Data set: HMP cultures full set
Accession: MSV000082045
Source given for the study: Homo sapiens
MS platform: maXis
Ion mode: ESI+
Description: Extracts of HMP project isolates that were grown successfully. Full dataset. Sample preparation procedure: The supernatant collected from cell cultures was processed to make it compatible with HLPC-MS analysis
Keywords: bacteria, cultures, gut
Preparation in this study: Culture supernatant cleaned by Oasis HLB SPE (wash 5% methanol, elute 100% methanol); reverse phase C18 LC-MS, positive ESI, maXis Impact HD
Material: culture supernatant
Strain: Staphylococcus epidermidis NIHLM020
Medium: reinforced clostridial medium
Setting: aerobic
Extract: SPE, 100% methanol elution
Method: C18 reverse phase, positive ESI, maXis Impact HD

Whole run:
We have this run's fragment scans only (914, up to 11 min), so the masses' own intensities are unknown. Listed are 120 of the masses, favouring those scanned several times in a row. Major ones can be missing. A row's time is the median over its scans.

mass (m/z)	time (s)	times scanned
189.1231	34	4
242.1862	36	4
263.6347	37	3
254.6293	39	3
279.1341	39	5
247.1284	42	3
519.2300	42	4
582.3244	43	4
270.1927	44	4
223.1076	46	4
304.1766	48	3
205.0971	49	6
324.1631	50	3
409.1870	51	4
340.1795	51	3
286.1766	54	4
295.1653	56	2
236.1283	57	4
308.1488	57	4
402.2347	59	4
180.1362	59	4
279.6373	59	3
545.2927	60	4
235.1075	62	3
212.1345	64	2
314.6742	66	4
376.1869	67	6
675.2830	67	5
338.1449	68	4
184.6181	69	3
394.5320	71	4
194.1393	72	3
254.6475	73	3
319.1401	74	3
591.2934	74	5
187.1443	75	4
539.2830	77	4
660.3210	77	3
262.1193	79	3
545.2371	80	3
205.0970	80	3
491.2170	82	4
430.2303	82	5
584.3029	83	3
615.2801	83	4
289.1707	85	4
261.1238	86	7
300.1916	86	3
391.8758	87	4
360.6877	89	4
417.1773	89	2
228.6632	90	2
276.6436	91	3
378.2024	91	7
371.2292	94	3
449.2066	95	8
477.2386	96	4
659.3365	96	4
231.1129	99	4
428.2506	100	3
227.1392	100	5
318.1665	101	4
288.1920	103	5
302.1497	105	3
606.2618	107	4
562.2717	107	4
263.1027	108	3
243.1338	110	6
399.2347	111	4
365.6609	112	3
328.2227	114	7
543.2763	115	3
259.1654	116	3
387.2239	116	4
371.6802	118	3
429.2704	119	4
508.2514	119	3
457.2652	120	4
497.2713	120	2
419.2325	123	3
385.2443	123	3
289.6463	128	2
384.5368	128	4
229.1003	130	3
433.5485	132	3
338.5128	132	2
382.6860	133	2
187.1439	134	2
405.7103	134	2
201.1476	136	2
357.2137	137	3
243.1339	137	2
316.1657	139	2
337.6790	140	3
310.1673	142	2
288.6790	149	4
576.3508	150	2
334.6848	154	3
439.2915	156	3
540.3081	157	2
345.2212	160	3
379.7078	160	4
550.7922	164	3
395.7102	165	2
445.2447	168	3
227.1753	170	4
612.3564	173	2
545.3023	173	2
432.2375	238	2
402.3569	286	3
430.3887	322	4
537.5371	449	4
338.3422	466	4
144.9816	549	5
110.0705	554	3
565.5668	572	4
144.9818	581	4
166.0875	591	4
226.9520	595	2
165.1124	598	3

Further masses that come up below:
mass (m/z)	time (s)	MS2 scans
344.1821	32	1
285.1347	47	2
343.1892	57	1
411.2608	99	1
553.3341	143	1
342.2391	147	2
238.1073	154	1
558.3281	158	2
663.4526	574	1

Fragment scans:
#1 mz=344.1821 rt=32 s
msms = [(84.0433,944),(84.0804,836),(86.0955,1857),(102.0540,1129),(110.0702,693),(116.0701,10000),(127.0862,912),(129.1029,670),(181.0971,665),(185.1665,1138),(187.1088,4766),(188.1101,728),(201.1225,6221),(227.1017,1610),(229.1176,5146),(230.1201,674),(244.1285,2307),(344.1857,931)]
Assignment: Tentatively Val-Glu-Pro, CC(C)C(N)C(=O)NC(CCC(=O)O)C(=O)N1CCCC1C(=O)O or a related isomer (C15H25N3O6, [M+H]+). Confidence 0.60. Likely class: Carboxylic acids and derivatives.
Annotated peaks: 84.0433 = C4H6NO+; 84.0804 = C5H10N+; 86.0955 = C5H12N+; 102.0540 = C4H8NO2+; 110.0702 = C5H8N3+; 116.0701 = C5H10NO2+; 127.0862 = C6H11N2O+; 181.0971 = C9H13N2O2+; 187.1088 = C11H13N3+•; 201.1225 = C9H17N2O3+; 227.1017 = C10H15N2O4+; 229.1176 = C10H17N2O4+; 244.1285 = C10H18N3O4+

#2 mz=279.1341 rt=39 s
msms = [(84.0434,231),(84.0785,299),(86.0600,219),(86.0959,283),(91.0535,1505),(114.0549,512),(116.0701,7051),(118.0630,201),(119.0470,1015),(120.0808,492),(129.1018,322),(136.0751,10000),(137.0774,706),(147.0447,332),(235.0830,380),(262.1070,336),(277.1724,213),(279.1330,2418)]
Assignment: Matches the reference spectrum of tyrosyl-proline. Formula C14H18N2O4, ion [M+H]+, structure NC(Cc1ccc(O)cc1)C(=O)N1CCCC1C(=O)O. Compound class: Organic acids and derivatives > Carboxylic acids and derivatives.
Annotated peaks: 84.0434 = C4H6NO+; 86.0959 = C5H12N+; 91.0535 = C7H7+ benzyl/tropylium; 114.0549 = C5H8NO2+ from *N1CCCC1C(=O)O; 116.0701 = C5H10NO2+ from *N1CCCC1C(=O)O; 136.0751 = C8H10NO+ tyrosine immonium; 147.0447 = C9H7O2+; 262.1070 = C14H16NO4+ (NH3 lost); 279.1330 = C14H19N2O4+ (precursor)

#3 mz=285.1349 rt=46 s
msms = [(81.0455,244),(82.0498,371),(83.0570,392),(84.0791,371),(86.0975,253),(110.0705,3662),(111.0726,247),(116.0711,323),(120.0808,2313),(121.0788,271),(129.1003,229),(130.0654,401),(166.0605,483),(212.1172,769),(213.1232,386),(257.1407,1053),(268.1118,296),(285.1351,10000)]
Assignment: Tentatively CYCLO(-HIS-PHE), O=C1NC(Cc2cnc[nH]2)C(=O)NC1Cc1ccccc1 or a related isomer (C15H16N4O2, [M+H]+). Confidence 0.68. Likely class: Carboxylic acids and derivatives.
Annotated peaks: 81.0455 = C4H5N2+; 110.0705 = C5H8N3+; 116.0711 = C5H10NO2+; 130.0654 = C9H8N+; 166.0605 = C7H8N3O2+; 212.1172 = C13H14N3+ (C2H3NO2 lost); 257.1407 = C14H17N4O+ (CO lost); 285.1351 = C15H17N4O2+ (precursor)

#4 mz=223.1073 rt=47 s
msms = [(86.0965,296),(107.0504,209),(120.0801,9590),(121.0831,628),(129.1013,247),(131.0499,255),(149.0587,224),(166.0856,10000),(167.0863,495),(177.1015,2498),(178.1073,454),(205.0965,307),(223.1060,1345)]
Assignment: Glycyl-L-phenylalanine, C11H14N2O3, [M+H]+, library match (level 2). SMILES c1ccccc1CC(NC(=O)CN)C(=O)O. Belongs to Organic acids and derivatives / Carboxylic acids and derivatives.
Annotated peaks: 149.0587 = C9H9O2+ from *C(Cc1ccccc1)C(=O)O; 166.0856 = C9H12NO2+ from *NC(Cc1ccccc1)C(=O)O; 177.1015 = C10H13N2O+ (CH2O2 lost); 205.0965 = C11H13N2O2+ (H2O lost); 223.1060 = C11H15N2O3+ (precursor)

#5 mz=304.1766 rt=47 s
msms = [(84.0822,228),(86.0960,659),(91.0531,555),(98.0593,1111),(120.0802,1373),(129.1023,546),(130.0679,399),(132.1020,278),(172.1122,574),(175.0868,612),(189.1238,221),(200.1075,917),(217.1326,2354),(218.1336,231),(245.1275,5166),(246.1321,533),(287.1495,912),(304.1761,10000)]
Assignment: [M+H]+ of C15H21N5O2; probably N=C(N)NCCCC1NC(=O)C(Cc2ccccc2)NC1=O or a near isomer. Confidence 0.73. Likely class: Carboxylic acids and derivatives.
Annotated peaks: 86.0960 = C5H12N+; 91.0531 = C7H7+; 98.0593 = C5H8NO+; 132.1020 = C6H14NO2+; 172.1122 = C12H14N+; 175.0868 = C10H11N2O+; 200.1075 = C13H14NO+; 217.1326 = C13H17N2O+ (C2H5N3O lost); 245.1275 = C14H17N2O2+ (CH5N3 lost); 287.1495 = C15H19N4O2+ (NH3 lost); 304.1761 = C15H22N5O2+ (precursor)

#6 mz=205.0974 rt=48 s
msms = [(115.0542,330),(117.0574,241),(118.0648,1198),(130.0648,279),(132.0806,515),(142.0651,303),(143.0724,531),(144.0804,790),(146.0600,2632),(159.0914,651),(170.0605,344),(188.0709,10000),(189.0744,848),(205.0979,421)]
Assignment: [M+H]+ of Tryptophan (C11H12N2O2); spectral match. NC(Cc1c[nH]c2ccccc12)C(=O)O Alternative with the same formula: O=C(O)CNCc1c[nH]c2ccccc12. Compound class: Organoheterocyclic compounds > Indoles and derivatives.
Annotated peaks: 115.0542 = C9H7+ (C2H6N2O2 lost); 118.0648 = C8H8N+ (C3H5NO2 lost); 130.0648 = C9H8N+ (C2H5NO2 lost); 132.0806 = C9H10N+ (C2H3NO2 lost); 142.0651 = C10H8N+ (CH5NO2 lost); 144.0804 = C10H10N+ (CH3NO2 lost); 146.0600 = C9H8NO+ (C2H5NO lost); 159.0914 = C10H11N2+ (CH2O2 lost); 170.0605 = C11H8NO+ (H2O + NH3 lost); 188.0709 = C11H10NO2+ (NH3 lost); 205.0979 = C11H13N2O2+ (precursor)

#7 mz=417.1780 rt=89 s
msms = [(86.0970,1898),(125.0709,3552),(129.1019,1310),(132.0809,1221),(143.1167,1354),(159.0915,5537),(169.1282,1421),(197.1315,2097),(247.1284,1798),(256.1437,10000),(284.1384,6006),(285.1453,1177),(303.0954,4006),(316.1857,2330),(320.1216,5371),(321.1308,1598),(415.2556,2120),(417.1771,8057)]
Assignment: [M+H]+ of C20H24N4O6; probably O=C(O)CC(NC(=O)C(Cc1c[nH]c2ccccc12)NC(=O)C1CCCN1)C(=O)O or a near isomer. Confidence 0.77.
Annotated peaks: 86.0970 = C5H12N+; 125.0709 = C6H9N2O+; 132.0809 = C9H10N+; 143.1167 = C7H15N2O+; 159.0915 = C10H11N2+; 197.1315 = C15H17+; 247.1284 = C10H19N2O5+; 256.1437 = C15H18N3O+; 284.1384 = C16H18N3O2+; 303.0954 = C15H15N2O5+; 320.1216 = C15H18N3O5+ (C5H7NO lost); 417.1771 = C20H25N4O6+ (precursor)

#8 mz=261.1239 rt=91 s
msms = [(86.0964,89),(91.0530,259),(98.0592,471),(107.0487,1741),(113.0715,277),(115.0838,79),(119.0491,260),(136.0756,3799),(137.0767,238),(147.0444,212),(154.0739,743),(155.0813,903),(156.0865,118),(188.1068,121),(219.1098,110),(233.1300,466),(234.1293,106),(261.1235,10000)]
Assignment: Level 3: C14H16N2O3 | [M+H]+ | cyclo(tyrosyl-prolyl) or isomer | O=C1C(Cc2ccc(O)cc2)N=C(O)C2CCCN12. Belongs to Organic acids and derivatives / Carboxylic acids and derivatives.
Annotated peaks: 91.0530 = C7H7+; 98.0592 = C5H8NO+; 107.0487 = C7H7O+; 113.0715 = C5H9N2O+; 119.0491 = C8H7O+; 136.0756 = C8H10NO+; 147.0444 = C9H7O2+; 154.0739 = C7H10N2O2+•; 155.0813 = C7H11N2O2+; 188.1068 = C12H14NO+ (C2H3NO2 lost); 261.1235 = C14H17N2O3+ (precursor)

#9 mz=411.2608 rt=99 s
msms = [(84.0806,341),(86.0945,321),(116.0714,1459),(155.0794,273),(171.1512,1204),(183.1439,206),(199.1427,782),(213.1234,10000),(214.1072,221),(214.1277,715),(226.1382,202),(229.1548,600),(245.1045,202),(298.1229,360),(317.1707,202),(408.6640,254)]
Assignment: [M+H]+ of C20H34N4O5; probably CC(C)C(N)C(=O)NC(C(=O)N1CCCC1C(=O)N1CCCC1C(=O)O)C(C)C or a near isomer. Confidence 0.75. Likely class: Polypeptides.
Annotated peaks: 116.0714 = C5H10NO2+; 199.1427 = C10H19N2O2+; 213.1234 = C10H17N2O3+; 229.1548 = C11H21N2O3+

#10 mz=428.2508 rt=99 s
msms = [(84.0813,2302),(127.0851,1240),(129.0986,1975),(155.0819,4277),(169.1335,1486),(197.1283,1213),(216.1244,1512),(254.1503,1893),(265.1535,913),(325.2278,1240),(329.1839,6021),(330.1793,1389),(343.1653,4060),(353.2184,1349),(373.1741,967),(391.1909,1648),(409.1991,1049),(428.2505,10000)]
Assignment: Tentatively CC(C)C(N)C(=O)N1CCCC1C(=O)NCC(=O)NC(C(=O)NCC(=O)O)C(C)C or a related isomer (C19H33N5O6, [M+H]+). Confidence 0.69. Likely class: Polypeptides.
Annotated peaks: 84.0813 = C5H10N+; 155.0819 = C7H11N2O2+; 169.1335 = C9H17N2O+; 197.1283 = C10H17N2O2+; 216.1244 = C11H14N5+; 265.1535 = C14H21N2O3+; 330.1793 = C18H24N3O3+; 353.2184 = C17H29N4O4+ (C2H5NO2 lost); 428.2505 = C19H34N5O6+ (precursor)

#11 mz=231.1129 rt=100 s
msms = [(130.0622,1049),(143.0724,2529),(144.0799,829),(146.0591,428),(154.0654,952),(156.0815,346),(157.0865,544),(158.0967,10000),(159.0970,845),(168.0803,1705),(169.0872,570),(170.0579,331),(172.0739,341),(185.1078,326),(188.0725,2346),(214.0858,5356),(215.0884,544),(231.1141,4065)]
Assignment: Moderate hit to Tetrahydroharman-3-carboxylic acid, O=C(O)C1Cc2c([nH]c3ccccc23)C(C)N1; C13H14N2O2 as [M+H]+. The formula is firmer than the structure. (Alkaloids and derivatives / Harmala alkaloids).
Annotated peaks: 143.0724 = C10H9N+•; 144.0799 = C10H10N+ (C3H5NO2 lost); 146.0591 = C9H8NO+ (C4H7NO lost); 154.0654 = C11H8N+ (C2H7NO2 lost); 156.0815 = C11H10N+ (C2H5NO2 lost); 158.0967 = C11H12N+ (C2H3NO2 lost); 168.0803 = C12H10N+ (CH5NO2 lost); 172.0739 = C11H10NO+ (C2H5NO lost); 185.1078 = C12H13N2+ (CH2O2 lost); 214.0858 = C13H12NO2+ (NH3 lost); 231.1141 = C13H15N2O2+ (precursor)

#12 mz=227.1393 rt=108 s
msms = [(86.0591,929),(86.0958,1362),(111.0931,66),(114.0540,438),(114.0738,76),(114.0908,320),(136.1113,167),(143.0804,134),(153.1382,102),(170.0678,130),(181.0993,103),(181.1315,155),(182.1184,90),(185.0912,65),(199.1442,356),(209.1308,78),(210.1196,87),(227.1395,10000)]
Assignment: C11H18N2O3, seen as [M+H]+. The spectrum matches cyclo(L-Leu-L-4-Hyp), CC(C)CC1NC(=O)C2CC(O)CN2C1=O (MSI level 2). Stereochemistry is not determined. Class: Organic acids and derivatives > Carboxylic acids and derivatives.
Annotated peaks: 86.0591 = C4H8NO+; 86.0958 = C5H12N+; 114.0540 = C5H8NO2+; 114.0908 = C6H12NO+; 136.1113 = C9H14N+ (C2H5NO3 lost); 143.0804 = C6H11N2O2+ (C5H8O lost); 153.1382 = C9H17N2+ (C2H2O3 lost); 181.1315 = C10H17N2O+ (CH2O2 lost); 199.1442 = C10H19N2O2+ (CO lost); 227.1395 = C11H19N2O3+ (precursor)

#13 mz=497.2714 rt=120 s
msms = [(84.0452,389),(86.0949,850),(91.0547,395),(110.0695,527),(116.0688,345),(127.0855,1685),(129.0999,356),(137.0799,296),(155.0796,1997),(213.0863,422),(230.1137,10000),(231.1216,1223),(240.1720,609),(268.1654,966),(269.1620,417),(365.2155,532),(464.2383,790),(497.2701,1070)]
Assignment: Tentatively CCC(C)C(NC(=O)C1CCCN1C(=O)CN)C(=O)N1CCCC1C(=O)NC(CC(N)=O)C(=O)O or a related isomer (C22H36N6O7, [M+H]+). Confidence 0.52. Likely class: Polypeptides.
Annotated peaks: 86.0949 = C5H12N+; 127.0855 = C6H11N2O+; 155.0796 = C5H9N5O+•; 230.1137 = C9H16N3O4+; 268.1654 = C13H22N3O3+; 497.2701 = C22H37N6O7+ (precursor)

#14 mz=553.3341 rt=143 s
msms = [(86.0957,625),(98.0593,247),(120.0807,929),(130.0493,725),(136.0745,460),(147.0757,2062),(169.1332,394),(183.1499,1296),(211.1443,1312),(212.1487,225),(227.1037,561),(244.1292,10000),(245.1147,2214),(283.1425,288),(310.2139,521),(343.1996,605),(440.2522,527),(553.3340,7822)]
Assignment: Tentatively CC(C)CC(N)C(=O)N1CCCC1C(=O)NC(C(=O)N1CCCC1C(=O)NC(CCC(N)=O)C(=O)O)C(C)C or a related isomer (C26H44N6O7, [M+H]+). Confidence 0.58.
Annotated peaks: 86.0957 = C5H12N+; 130.0493 = C5H8NO3+; 136.0745 = C8H10NO+; 147.0757 = C5H11N2O3+; 183.1499 = C10H19N2O+; 211.1443 = C11H19N2O2+; 227.1037 = C11H11N6+; 244.1292 = C10H18N3O4+; 343.1996 = C20H27N2O3+; 553.3340 = C26H45N6O7+ (precursor)

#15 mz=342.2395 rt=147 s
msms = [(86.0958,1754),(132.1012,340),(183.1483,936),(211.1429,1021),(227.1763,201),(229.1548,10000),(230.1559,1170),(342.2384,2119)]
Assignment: [M+H]+ of diprotin A (C17H31N3O4); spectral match. N1(C(=O)C(N)C(C)CC)CCCC1C(=O)NC(C(=O)O)C(C)CC A positional isomer or stereoisomer could give the same spectrum. Class: Organic acids and derivatives > Carboxylic acids and derivatives.
Annotated peaks: 86.0958 = C5H12N+; 132.1012 = C6H14NO2+; 183.1483 = C10H19N2O+; 211.1429 = C11H19N2O2+; 229.1548 = C11H21N2O3+; 342.2384 = C17H32N3O4+ (precursor)

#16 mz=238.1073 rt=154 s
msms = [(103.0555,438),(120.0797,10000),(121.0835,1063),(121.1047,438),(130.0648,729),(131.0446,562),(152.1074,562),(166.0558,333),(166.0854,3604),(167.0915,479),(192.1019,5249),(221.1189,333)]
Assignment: Tentatively N-lactoyl-phenylalanine, CC(O)C(=O)NC(Cc1ccccc1)C(=O)O (C12H15NO4, [M+H]+). Confidence 0.59. Likely class: Carboxylic acids and derivatives.
Annotated peaks: 130.0648 = C9H8N+; 152.1074 = C9H14NO+ (C3H2O3 lost); 166.0854 = C9H12NO2+ (C3H4O2 lost); 192.1019 = C11H14NO2+ (CH2O2 lost)
Ranked candidates for C12H15NO4 [M+H]+: 0.59 N-lactoyl-phenylalanine, CC(O)C(=O)NC(Cc1ccccc1)C(=O)O; 0.07 3-hydroxypropionyl phenylalanine, O=C(CCO)NC(Cc1ccccc1)C(=O)O; 0.34 not listed

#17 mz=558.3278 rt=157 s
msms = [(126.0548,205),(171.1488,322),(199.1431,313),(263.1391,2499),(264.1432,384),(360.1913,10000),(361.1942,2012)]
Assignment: [M+H]+ of C29H43N5O6; probably CC(C)C(N)C(=O)NC(C(=O)N1CCCC1C(=O)N1CCCC1C(=O)NC(Cc1ccccc1)C(=O)O)C(C)C or a near isomer. Confidence 0.78. Likely class: Polypeptides.
Annotated peaks: 263.1391 = C14H19N2O3+; 360.1913 = C19H26N3O4+

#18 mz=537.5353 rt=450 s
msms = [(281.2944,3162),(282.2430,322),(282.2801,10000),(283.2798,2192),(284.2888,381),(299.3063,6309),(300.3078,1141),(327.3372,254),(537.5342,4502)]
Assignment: Tentatively N-[2-(hexadecanoylamino)ethyl]hexadecanamide, CCCCCCCCCCCCCCCC(=O)NCCNC(=O)CCCCCCCCCCCCCCC or a related isomer (C34H68N2O2, [M+H]+). Confidence 0.67. Likely class: Fatty Acyls.
Annotated peaks: 281.2944 = C18H37N2+; 282.2801 = C18H36NO+; 299.3063 = C18H39N2O+; 537.5342 = C34H69N2O2+ (precursor)

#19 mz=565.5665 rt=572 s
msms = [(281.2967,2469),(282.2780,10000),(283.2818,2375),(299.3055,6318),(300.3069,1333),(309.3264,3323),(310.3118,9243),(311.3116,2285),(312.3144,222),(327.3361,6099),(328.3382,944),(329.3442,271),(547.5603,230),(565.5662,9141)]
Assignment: [M+H]+ of C36H72N2O2; probably N-[2-(hexadecanoylamino)ethyl]octadecanamide, CCCCCCCCCCCCCCCCCC(=O)NCCNC(=O)CCCCCCCCCCCCCCC or a near isomer. Confidence 0.74. Likely class: Fatty Acyls. This scan alone may not settle the call.
Annotated peaks: 282.2780 = C18H36NO+; 299.3055 = C18H39N2O+; 309.3264 = C20H41N2+; 327.3361 = C20H43N2O+; 565.5662 = C36H73N2O2+ (precursor)

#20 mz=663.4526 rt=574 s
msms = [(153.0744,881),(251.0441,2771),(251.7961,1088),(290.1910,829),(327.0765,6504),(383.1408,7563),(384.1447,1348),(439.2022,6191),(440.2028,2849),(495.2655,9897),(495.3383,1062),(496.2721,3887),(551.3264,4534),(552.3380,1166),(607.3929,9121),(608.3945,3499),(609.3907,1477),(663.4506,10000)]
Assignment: Tentative: Tris(2,4-di-tert-butylphenyl)phosphate (C42H63O4P, [M+H]+), CC(C)(C)c1ccc(OP(=O)(Oc2ccc(C(C)(C)C)cc2C(C)(C)C)Oc2ccc(C(C)(C)C)cc2C(C)(C)C)c(C(C)(C)C)c1, or a close isomer. Compound class: Organic acids and derivatives / Organic phosphoric acids and derivatives.
Annotated peaks: 327.0765 = C18H16O4P+; 383.1408 = C22H24O4P+; 439.2022 = C26H32O4P+; 495.2655 = C30H40O4P+; 496.2721 = C30H41O4P+•; 551.3264 = C34H48O4P+; 552.3380 = C34H49O4P+•; 607.3929 = C38H56O4P+ (C4H8 lost); 663.4506 = C42H64O4P+ (precursor)

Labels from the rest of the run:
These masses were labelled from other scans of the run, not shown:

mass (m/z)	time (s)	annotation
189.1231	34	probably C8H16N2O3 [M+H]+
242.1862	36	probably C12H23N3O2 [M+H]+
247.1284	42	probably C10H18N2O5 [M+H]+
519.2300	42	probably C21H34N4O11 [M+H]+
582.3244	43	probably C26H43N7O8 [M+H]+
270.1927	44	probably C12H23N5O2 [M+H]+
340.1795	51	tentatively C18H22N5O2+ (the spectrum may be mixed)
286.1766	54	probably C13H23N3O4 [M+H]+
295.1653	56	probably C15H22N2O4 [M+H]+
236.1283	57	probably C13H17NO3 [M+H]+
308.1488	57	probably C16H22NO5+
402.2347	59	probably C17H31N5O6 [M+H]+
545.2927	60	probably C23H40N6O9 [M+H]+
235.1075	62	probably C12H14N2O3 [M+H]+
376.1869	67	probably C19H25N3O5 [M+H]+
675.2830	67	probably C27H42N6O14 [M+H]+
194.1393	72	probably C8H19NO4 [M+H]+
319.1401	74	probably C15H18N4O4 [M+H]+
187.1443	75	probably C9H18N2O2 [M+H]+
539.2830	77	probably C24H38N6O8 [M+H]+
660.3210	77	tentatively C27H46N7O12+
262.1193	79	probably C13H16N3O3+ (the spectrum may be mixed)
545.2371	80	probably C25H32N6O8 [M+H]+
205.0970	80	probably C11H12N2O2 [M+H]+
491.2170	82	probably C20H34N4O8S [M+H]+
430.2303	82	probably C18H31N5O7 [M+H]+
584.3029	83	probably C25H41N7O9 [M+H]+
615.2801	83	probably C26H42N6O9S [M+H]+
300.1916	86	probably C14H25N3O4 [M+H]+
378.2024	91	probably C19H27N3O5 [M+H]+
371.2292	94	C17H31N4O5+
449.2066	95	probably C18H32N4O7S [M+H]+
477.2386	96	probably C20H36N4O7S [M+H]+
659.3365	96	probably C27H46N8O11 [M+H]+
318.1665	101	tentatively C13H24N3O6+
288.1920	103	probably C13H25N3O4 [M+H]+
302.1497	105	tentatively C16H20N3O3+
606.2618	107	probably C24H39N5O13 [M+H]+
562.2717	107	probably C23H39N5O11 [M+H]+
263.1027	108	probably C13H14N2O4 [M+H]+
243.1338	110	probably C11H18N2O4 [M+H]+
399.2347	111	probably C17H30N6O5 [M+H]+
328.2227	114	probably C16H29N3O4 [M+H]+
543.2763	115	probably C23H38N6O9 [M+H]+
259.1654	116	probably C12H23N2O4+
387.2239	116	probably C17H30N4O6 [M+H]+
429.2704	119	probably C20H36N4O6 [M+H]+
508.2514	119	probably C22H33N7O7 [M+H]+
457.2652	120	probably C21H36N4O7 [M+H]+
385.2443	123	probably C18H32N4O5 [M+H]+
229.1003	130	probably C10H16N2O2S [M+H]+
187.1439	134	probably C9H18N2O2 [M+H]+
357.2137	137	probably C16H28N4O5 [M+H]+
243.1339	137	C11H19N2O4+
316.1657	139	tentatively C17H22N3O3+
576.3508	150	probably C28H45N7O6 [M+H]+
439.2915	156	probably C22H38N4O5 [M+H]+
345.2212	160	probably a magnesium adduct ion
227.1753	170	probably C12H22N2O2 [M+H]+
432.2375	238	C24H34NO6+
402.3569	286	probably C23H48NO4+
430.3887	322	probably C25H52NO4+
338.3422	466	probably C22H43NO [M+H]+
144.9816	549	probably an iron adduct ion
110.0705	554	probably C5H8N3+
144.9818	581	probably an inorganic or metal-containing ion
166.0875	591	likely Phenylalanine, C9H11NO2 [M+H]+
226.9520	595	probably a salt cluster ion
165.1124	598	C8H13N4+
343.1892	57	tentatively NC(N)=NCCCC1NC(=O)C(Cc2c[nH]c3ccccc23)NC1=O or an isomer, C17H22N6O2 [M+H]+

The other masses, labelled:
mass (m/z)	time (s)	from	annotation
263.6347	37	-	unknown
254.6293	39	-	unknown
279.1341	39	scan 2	putatively tyrosyl-proline, C14H18N2O4 [M+H]+
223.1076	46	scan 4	putatively Glycyl-L-phenylalanine, C11H14N2O3 [M+H]+
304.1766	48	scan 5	likely N=C(N)NCCCC1NC(=O)C(Cc2ccccc2)NC1=O or an isomer, C15H21N5O2 [M+H]+
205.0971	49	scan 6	putatively Tryptophan or an isomer, C11H12N2O2 [M+H]+
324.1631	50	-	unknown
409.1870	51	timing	probably [2M+H]+ of the molecule that gives 205.0971 (putatively Tryptophan or an isomer)
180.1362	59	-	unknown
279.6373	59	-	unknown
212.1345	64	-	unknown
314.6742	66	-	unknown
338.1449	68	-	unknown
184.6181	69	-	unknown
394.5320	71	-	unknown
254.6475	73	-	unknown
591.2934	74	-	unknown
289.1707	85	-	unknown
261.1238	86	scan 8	tentatively cyclo(tyrosyl-prolyl) or an isomer, C14H16N2O3 [M+H]+
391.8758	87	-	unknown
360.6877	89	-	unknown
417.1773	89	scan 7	likely O=C(O)CC(NC(=O)C(Cc1c[nH]c2ccccc12)NC(=O)C1CCCN1)C(=O)O or an isomer, C20H24N4O6 [M+H]+
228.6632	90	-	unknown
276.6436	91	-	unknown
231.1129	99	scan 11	tentatively Tetrahydroharman-3-carboxylic acid or an isomer, C13H14N2O2 [M+H]+
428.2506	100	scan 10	tentatively CC(C)C(N)C(=O)N1CCCC1C(=O)NCC(=O)NC(C(=O)NCC(=O)O)C(C)C or an isomer, C19H33N5O6 [M+H]+
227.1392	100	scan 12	putatively cyclo(L-Leu-L-4-Hyp) or an isomer, C11H18N2O3 [M+H]+
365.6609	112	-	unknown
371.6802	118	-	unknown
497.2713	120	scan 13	tentatively CCC(C)C(NC(=O)C1CCCN1C(=O)CN)C(=O)N1CCCC1C(=O)NC(CC(N)=O)C(=O)O or an isomer, C22H36N6O7 [M+H]+
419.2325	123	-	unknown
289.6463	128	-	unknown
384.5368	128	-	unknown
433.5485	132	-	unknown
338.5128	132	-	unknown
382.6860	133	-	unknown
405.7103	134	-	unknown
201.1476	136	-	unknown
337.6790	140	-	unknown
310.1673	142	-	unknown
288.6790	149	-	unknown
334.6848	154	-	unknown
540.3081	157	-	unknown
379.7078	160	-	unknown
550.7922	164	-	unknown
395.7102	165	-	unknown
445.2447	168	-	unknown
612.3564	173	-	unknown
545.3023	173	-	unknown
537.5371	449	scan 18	tentatively N-[2-(hexadecanoylamino)ethyl]hexadecanamide or an isomer, C34H68N2O2 [M+H]+, usually a lab contaminant
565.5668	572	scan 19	likely N-[2-(hexadecanoylamino)ethyl]octadecanamide or an isomer, C36H72N2O2 [M+H]+, usually a lab contaminant
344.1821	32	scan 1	tentatively Val-Glu-Pro or an isomer, C15H25N3O6 [M+H]+
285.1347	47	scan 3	tentatively CYCLO(-HIS-PHE) or an isomer, C15H16N4O2 [M+H]+
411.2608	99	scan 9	likely CC(C)C(N)C(=O)NC(C(=O)N1CCCC1C(=O)N1CCCC1C(=O)O)C(C)C or an isomer, C20H34N4O5 [M+H]+
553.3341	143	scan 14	tentatively CC(C)CC(N)C(=O)N1CCCC1C(=O)NC(C(=O)N1CCCC1C(=O)NC(CCC(N)=O)C(=O)O)C(C)C or an isomer, C26H44N6O7 [M+H]+
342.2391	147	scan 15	putatively diprotin A or an isomer, C17H31N3O4 [M+H]+
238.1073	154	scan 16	tentatively N-lactoyl-phenylalanine, C12H15NO4 [M+H]+
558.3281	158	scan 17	likely CC(C)C(N)C(=O)NC(C(=O)N1CCCC1C(=O)N1CCCC1C(=O)NC(Cc1ccccc1)C(=O)O)C(C)C or an isomer, C29H43N5O6 [M+H]+
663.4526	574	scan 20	tentatively Tris(2,4-di-tert-butylphenyl)phosphate or an isomer, C42H63O4P [M+H]+, usually a lab contaminant

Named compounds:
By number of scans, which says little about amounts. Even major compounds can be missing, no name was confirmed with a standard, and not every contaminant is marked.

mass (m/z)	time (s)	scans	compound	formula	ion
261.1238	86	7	tentatively cyclo(tyrosyl-prolyl) or an isomer	C14H16N2O3	[M+H]+
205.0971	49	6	putatively Tryptophan or an isomer	C11H12N2O2	[M+H]+
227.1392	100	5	putatively cyclo(L-Leu-L-4-Hyp) or an isomer	C11H18N2O3	[M+H]+
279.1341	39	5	putatively tyrosyl-proline	C14H18N2O4	[M+H]+
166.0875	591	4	likely Phenylalanine	C9H11NO2	[M+H]+
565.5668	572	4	likely N-[2-(hexadecanoylamino)ethyl]octadecanamide or an isomer, usually a lab contaminant	C36H72N2O2	[M+H]+
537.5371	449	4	tentatively N-[2-(hexadecanoylamino)ethyl]hexadecanamide or an isomer, usually a lab contaminant	C34H68N2O2	[M+H]+
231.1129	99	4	tentatively Tetrahydroharman-3-carboxylic acid or an isomer	C13H14N2O2	[M+H]+
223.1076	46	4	putatively Glycyl-L-phenylalanine	C11H14N2O3	[M+H]+
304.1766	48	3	likely N=C(N)NCCCC1NC(=O)C(Cc2ccccc2)NC1=O or an isomer	C15H21N5O2	[M+H]+
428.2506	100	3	tentatively CC(C)C(N)C(=O)N1CCCC1C(=O)NCC(=O)NC(C(=O)NCC(=O)O)C(C)C or an isomer	C19H33N5O6	[M+H]+
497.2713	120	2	tentatively CCC(C)C(NC(=O)C1CCCN1C(=O)CN)C(=O)N1CCCC1C(=O)NC(CC(N)=O)C(=O)O or an isomer	C22H36N6O7	[M+H]+
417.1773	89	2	likely O=C(O)CC(NC(=O)C(Cc1c[nH]c2ccccc12)NC(=O)C1CCCN1)C(=O)O or an isomer	C20H24N4O6	[M+H]+
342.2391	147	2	putatively diprotin A or an isomer	C17H31N3O4	[M+H]+
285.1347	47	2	tentatively CYCLO(-HIS-PHE) or an isomer	C15H16N4O2	[M+H]+
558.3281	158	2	likely CC(C)C(N)C(=O)NC(C(=O)N1CCCC1C(=O)N1CCCC1C(=O)NC(Cc1ccccc1)C(=O)O)C(C)C or an isomer	C29H43N5O6	[M+H]+
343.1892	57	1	tentatively NC(N)=NCCCC1NC(=O)C(Cc2c[nH]c3ccccc23)NC1=O or an isomer	C17H22N6O2	[M+H]+
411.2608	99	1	likely CC(C)C(N)C(=O)NC(C(=O)N1CCCC1C(=O)N1CCCC1C(=O)O)C(C)C or an isomer	C20H34N4O5	[M+H]+
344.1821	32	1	tentatively Val-Glu-Pro or an isomer	C15H25N3O6	[M+H]+
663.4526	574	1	tentatively Tris(2,4-di-tert-butylphenyl)phosphate or an isomer, usually a lab contaminant	C42H63O4P	[M+H]+
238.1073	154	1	tentatively N-lactoyl-phenylalanine	C12H15NO4	[M+H]+
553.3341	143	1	tentatively CC(C)CC(N)C(=O)N1CCCC1C(=O)NC(C(=O)N1CCCC1C(=O)NC(CCC(N)=O)C(=O)O)C(C)C or an isomer	C26H44N6O7	[M+H]+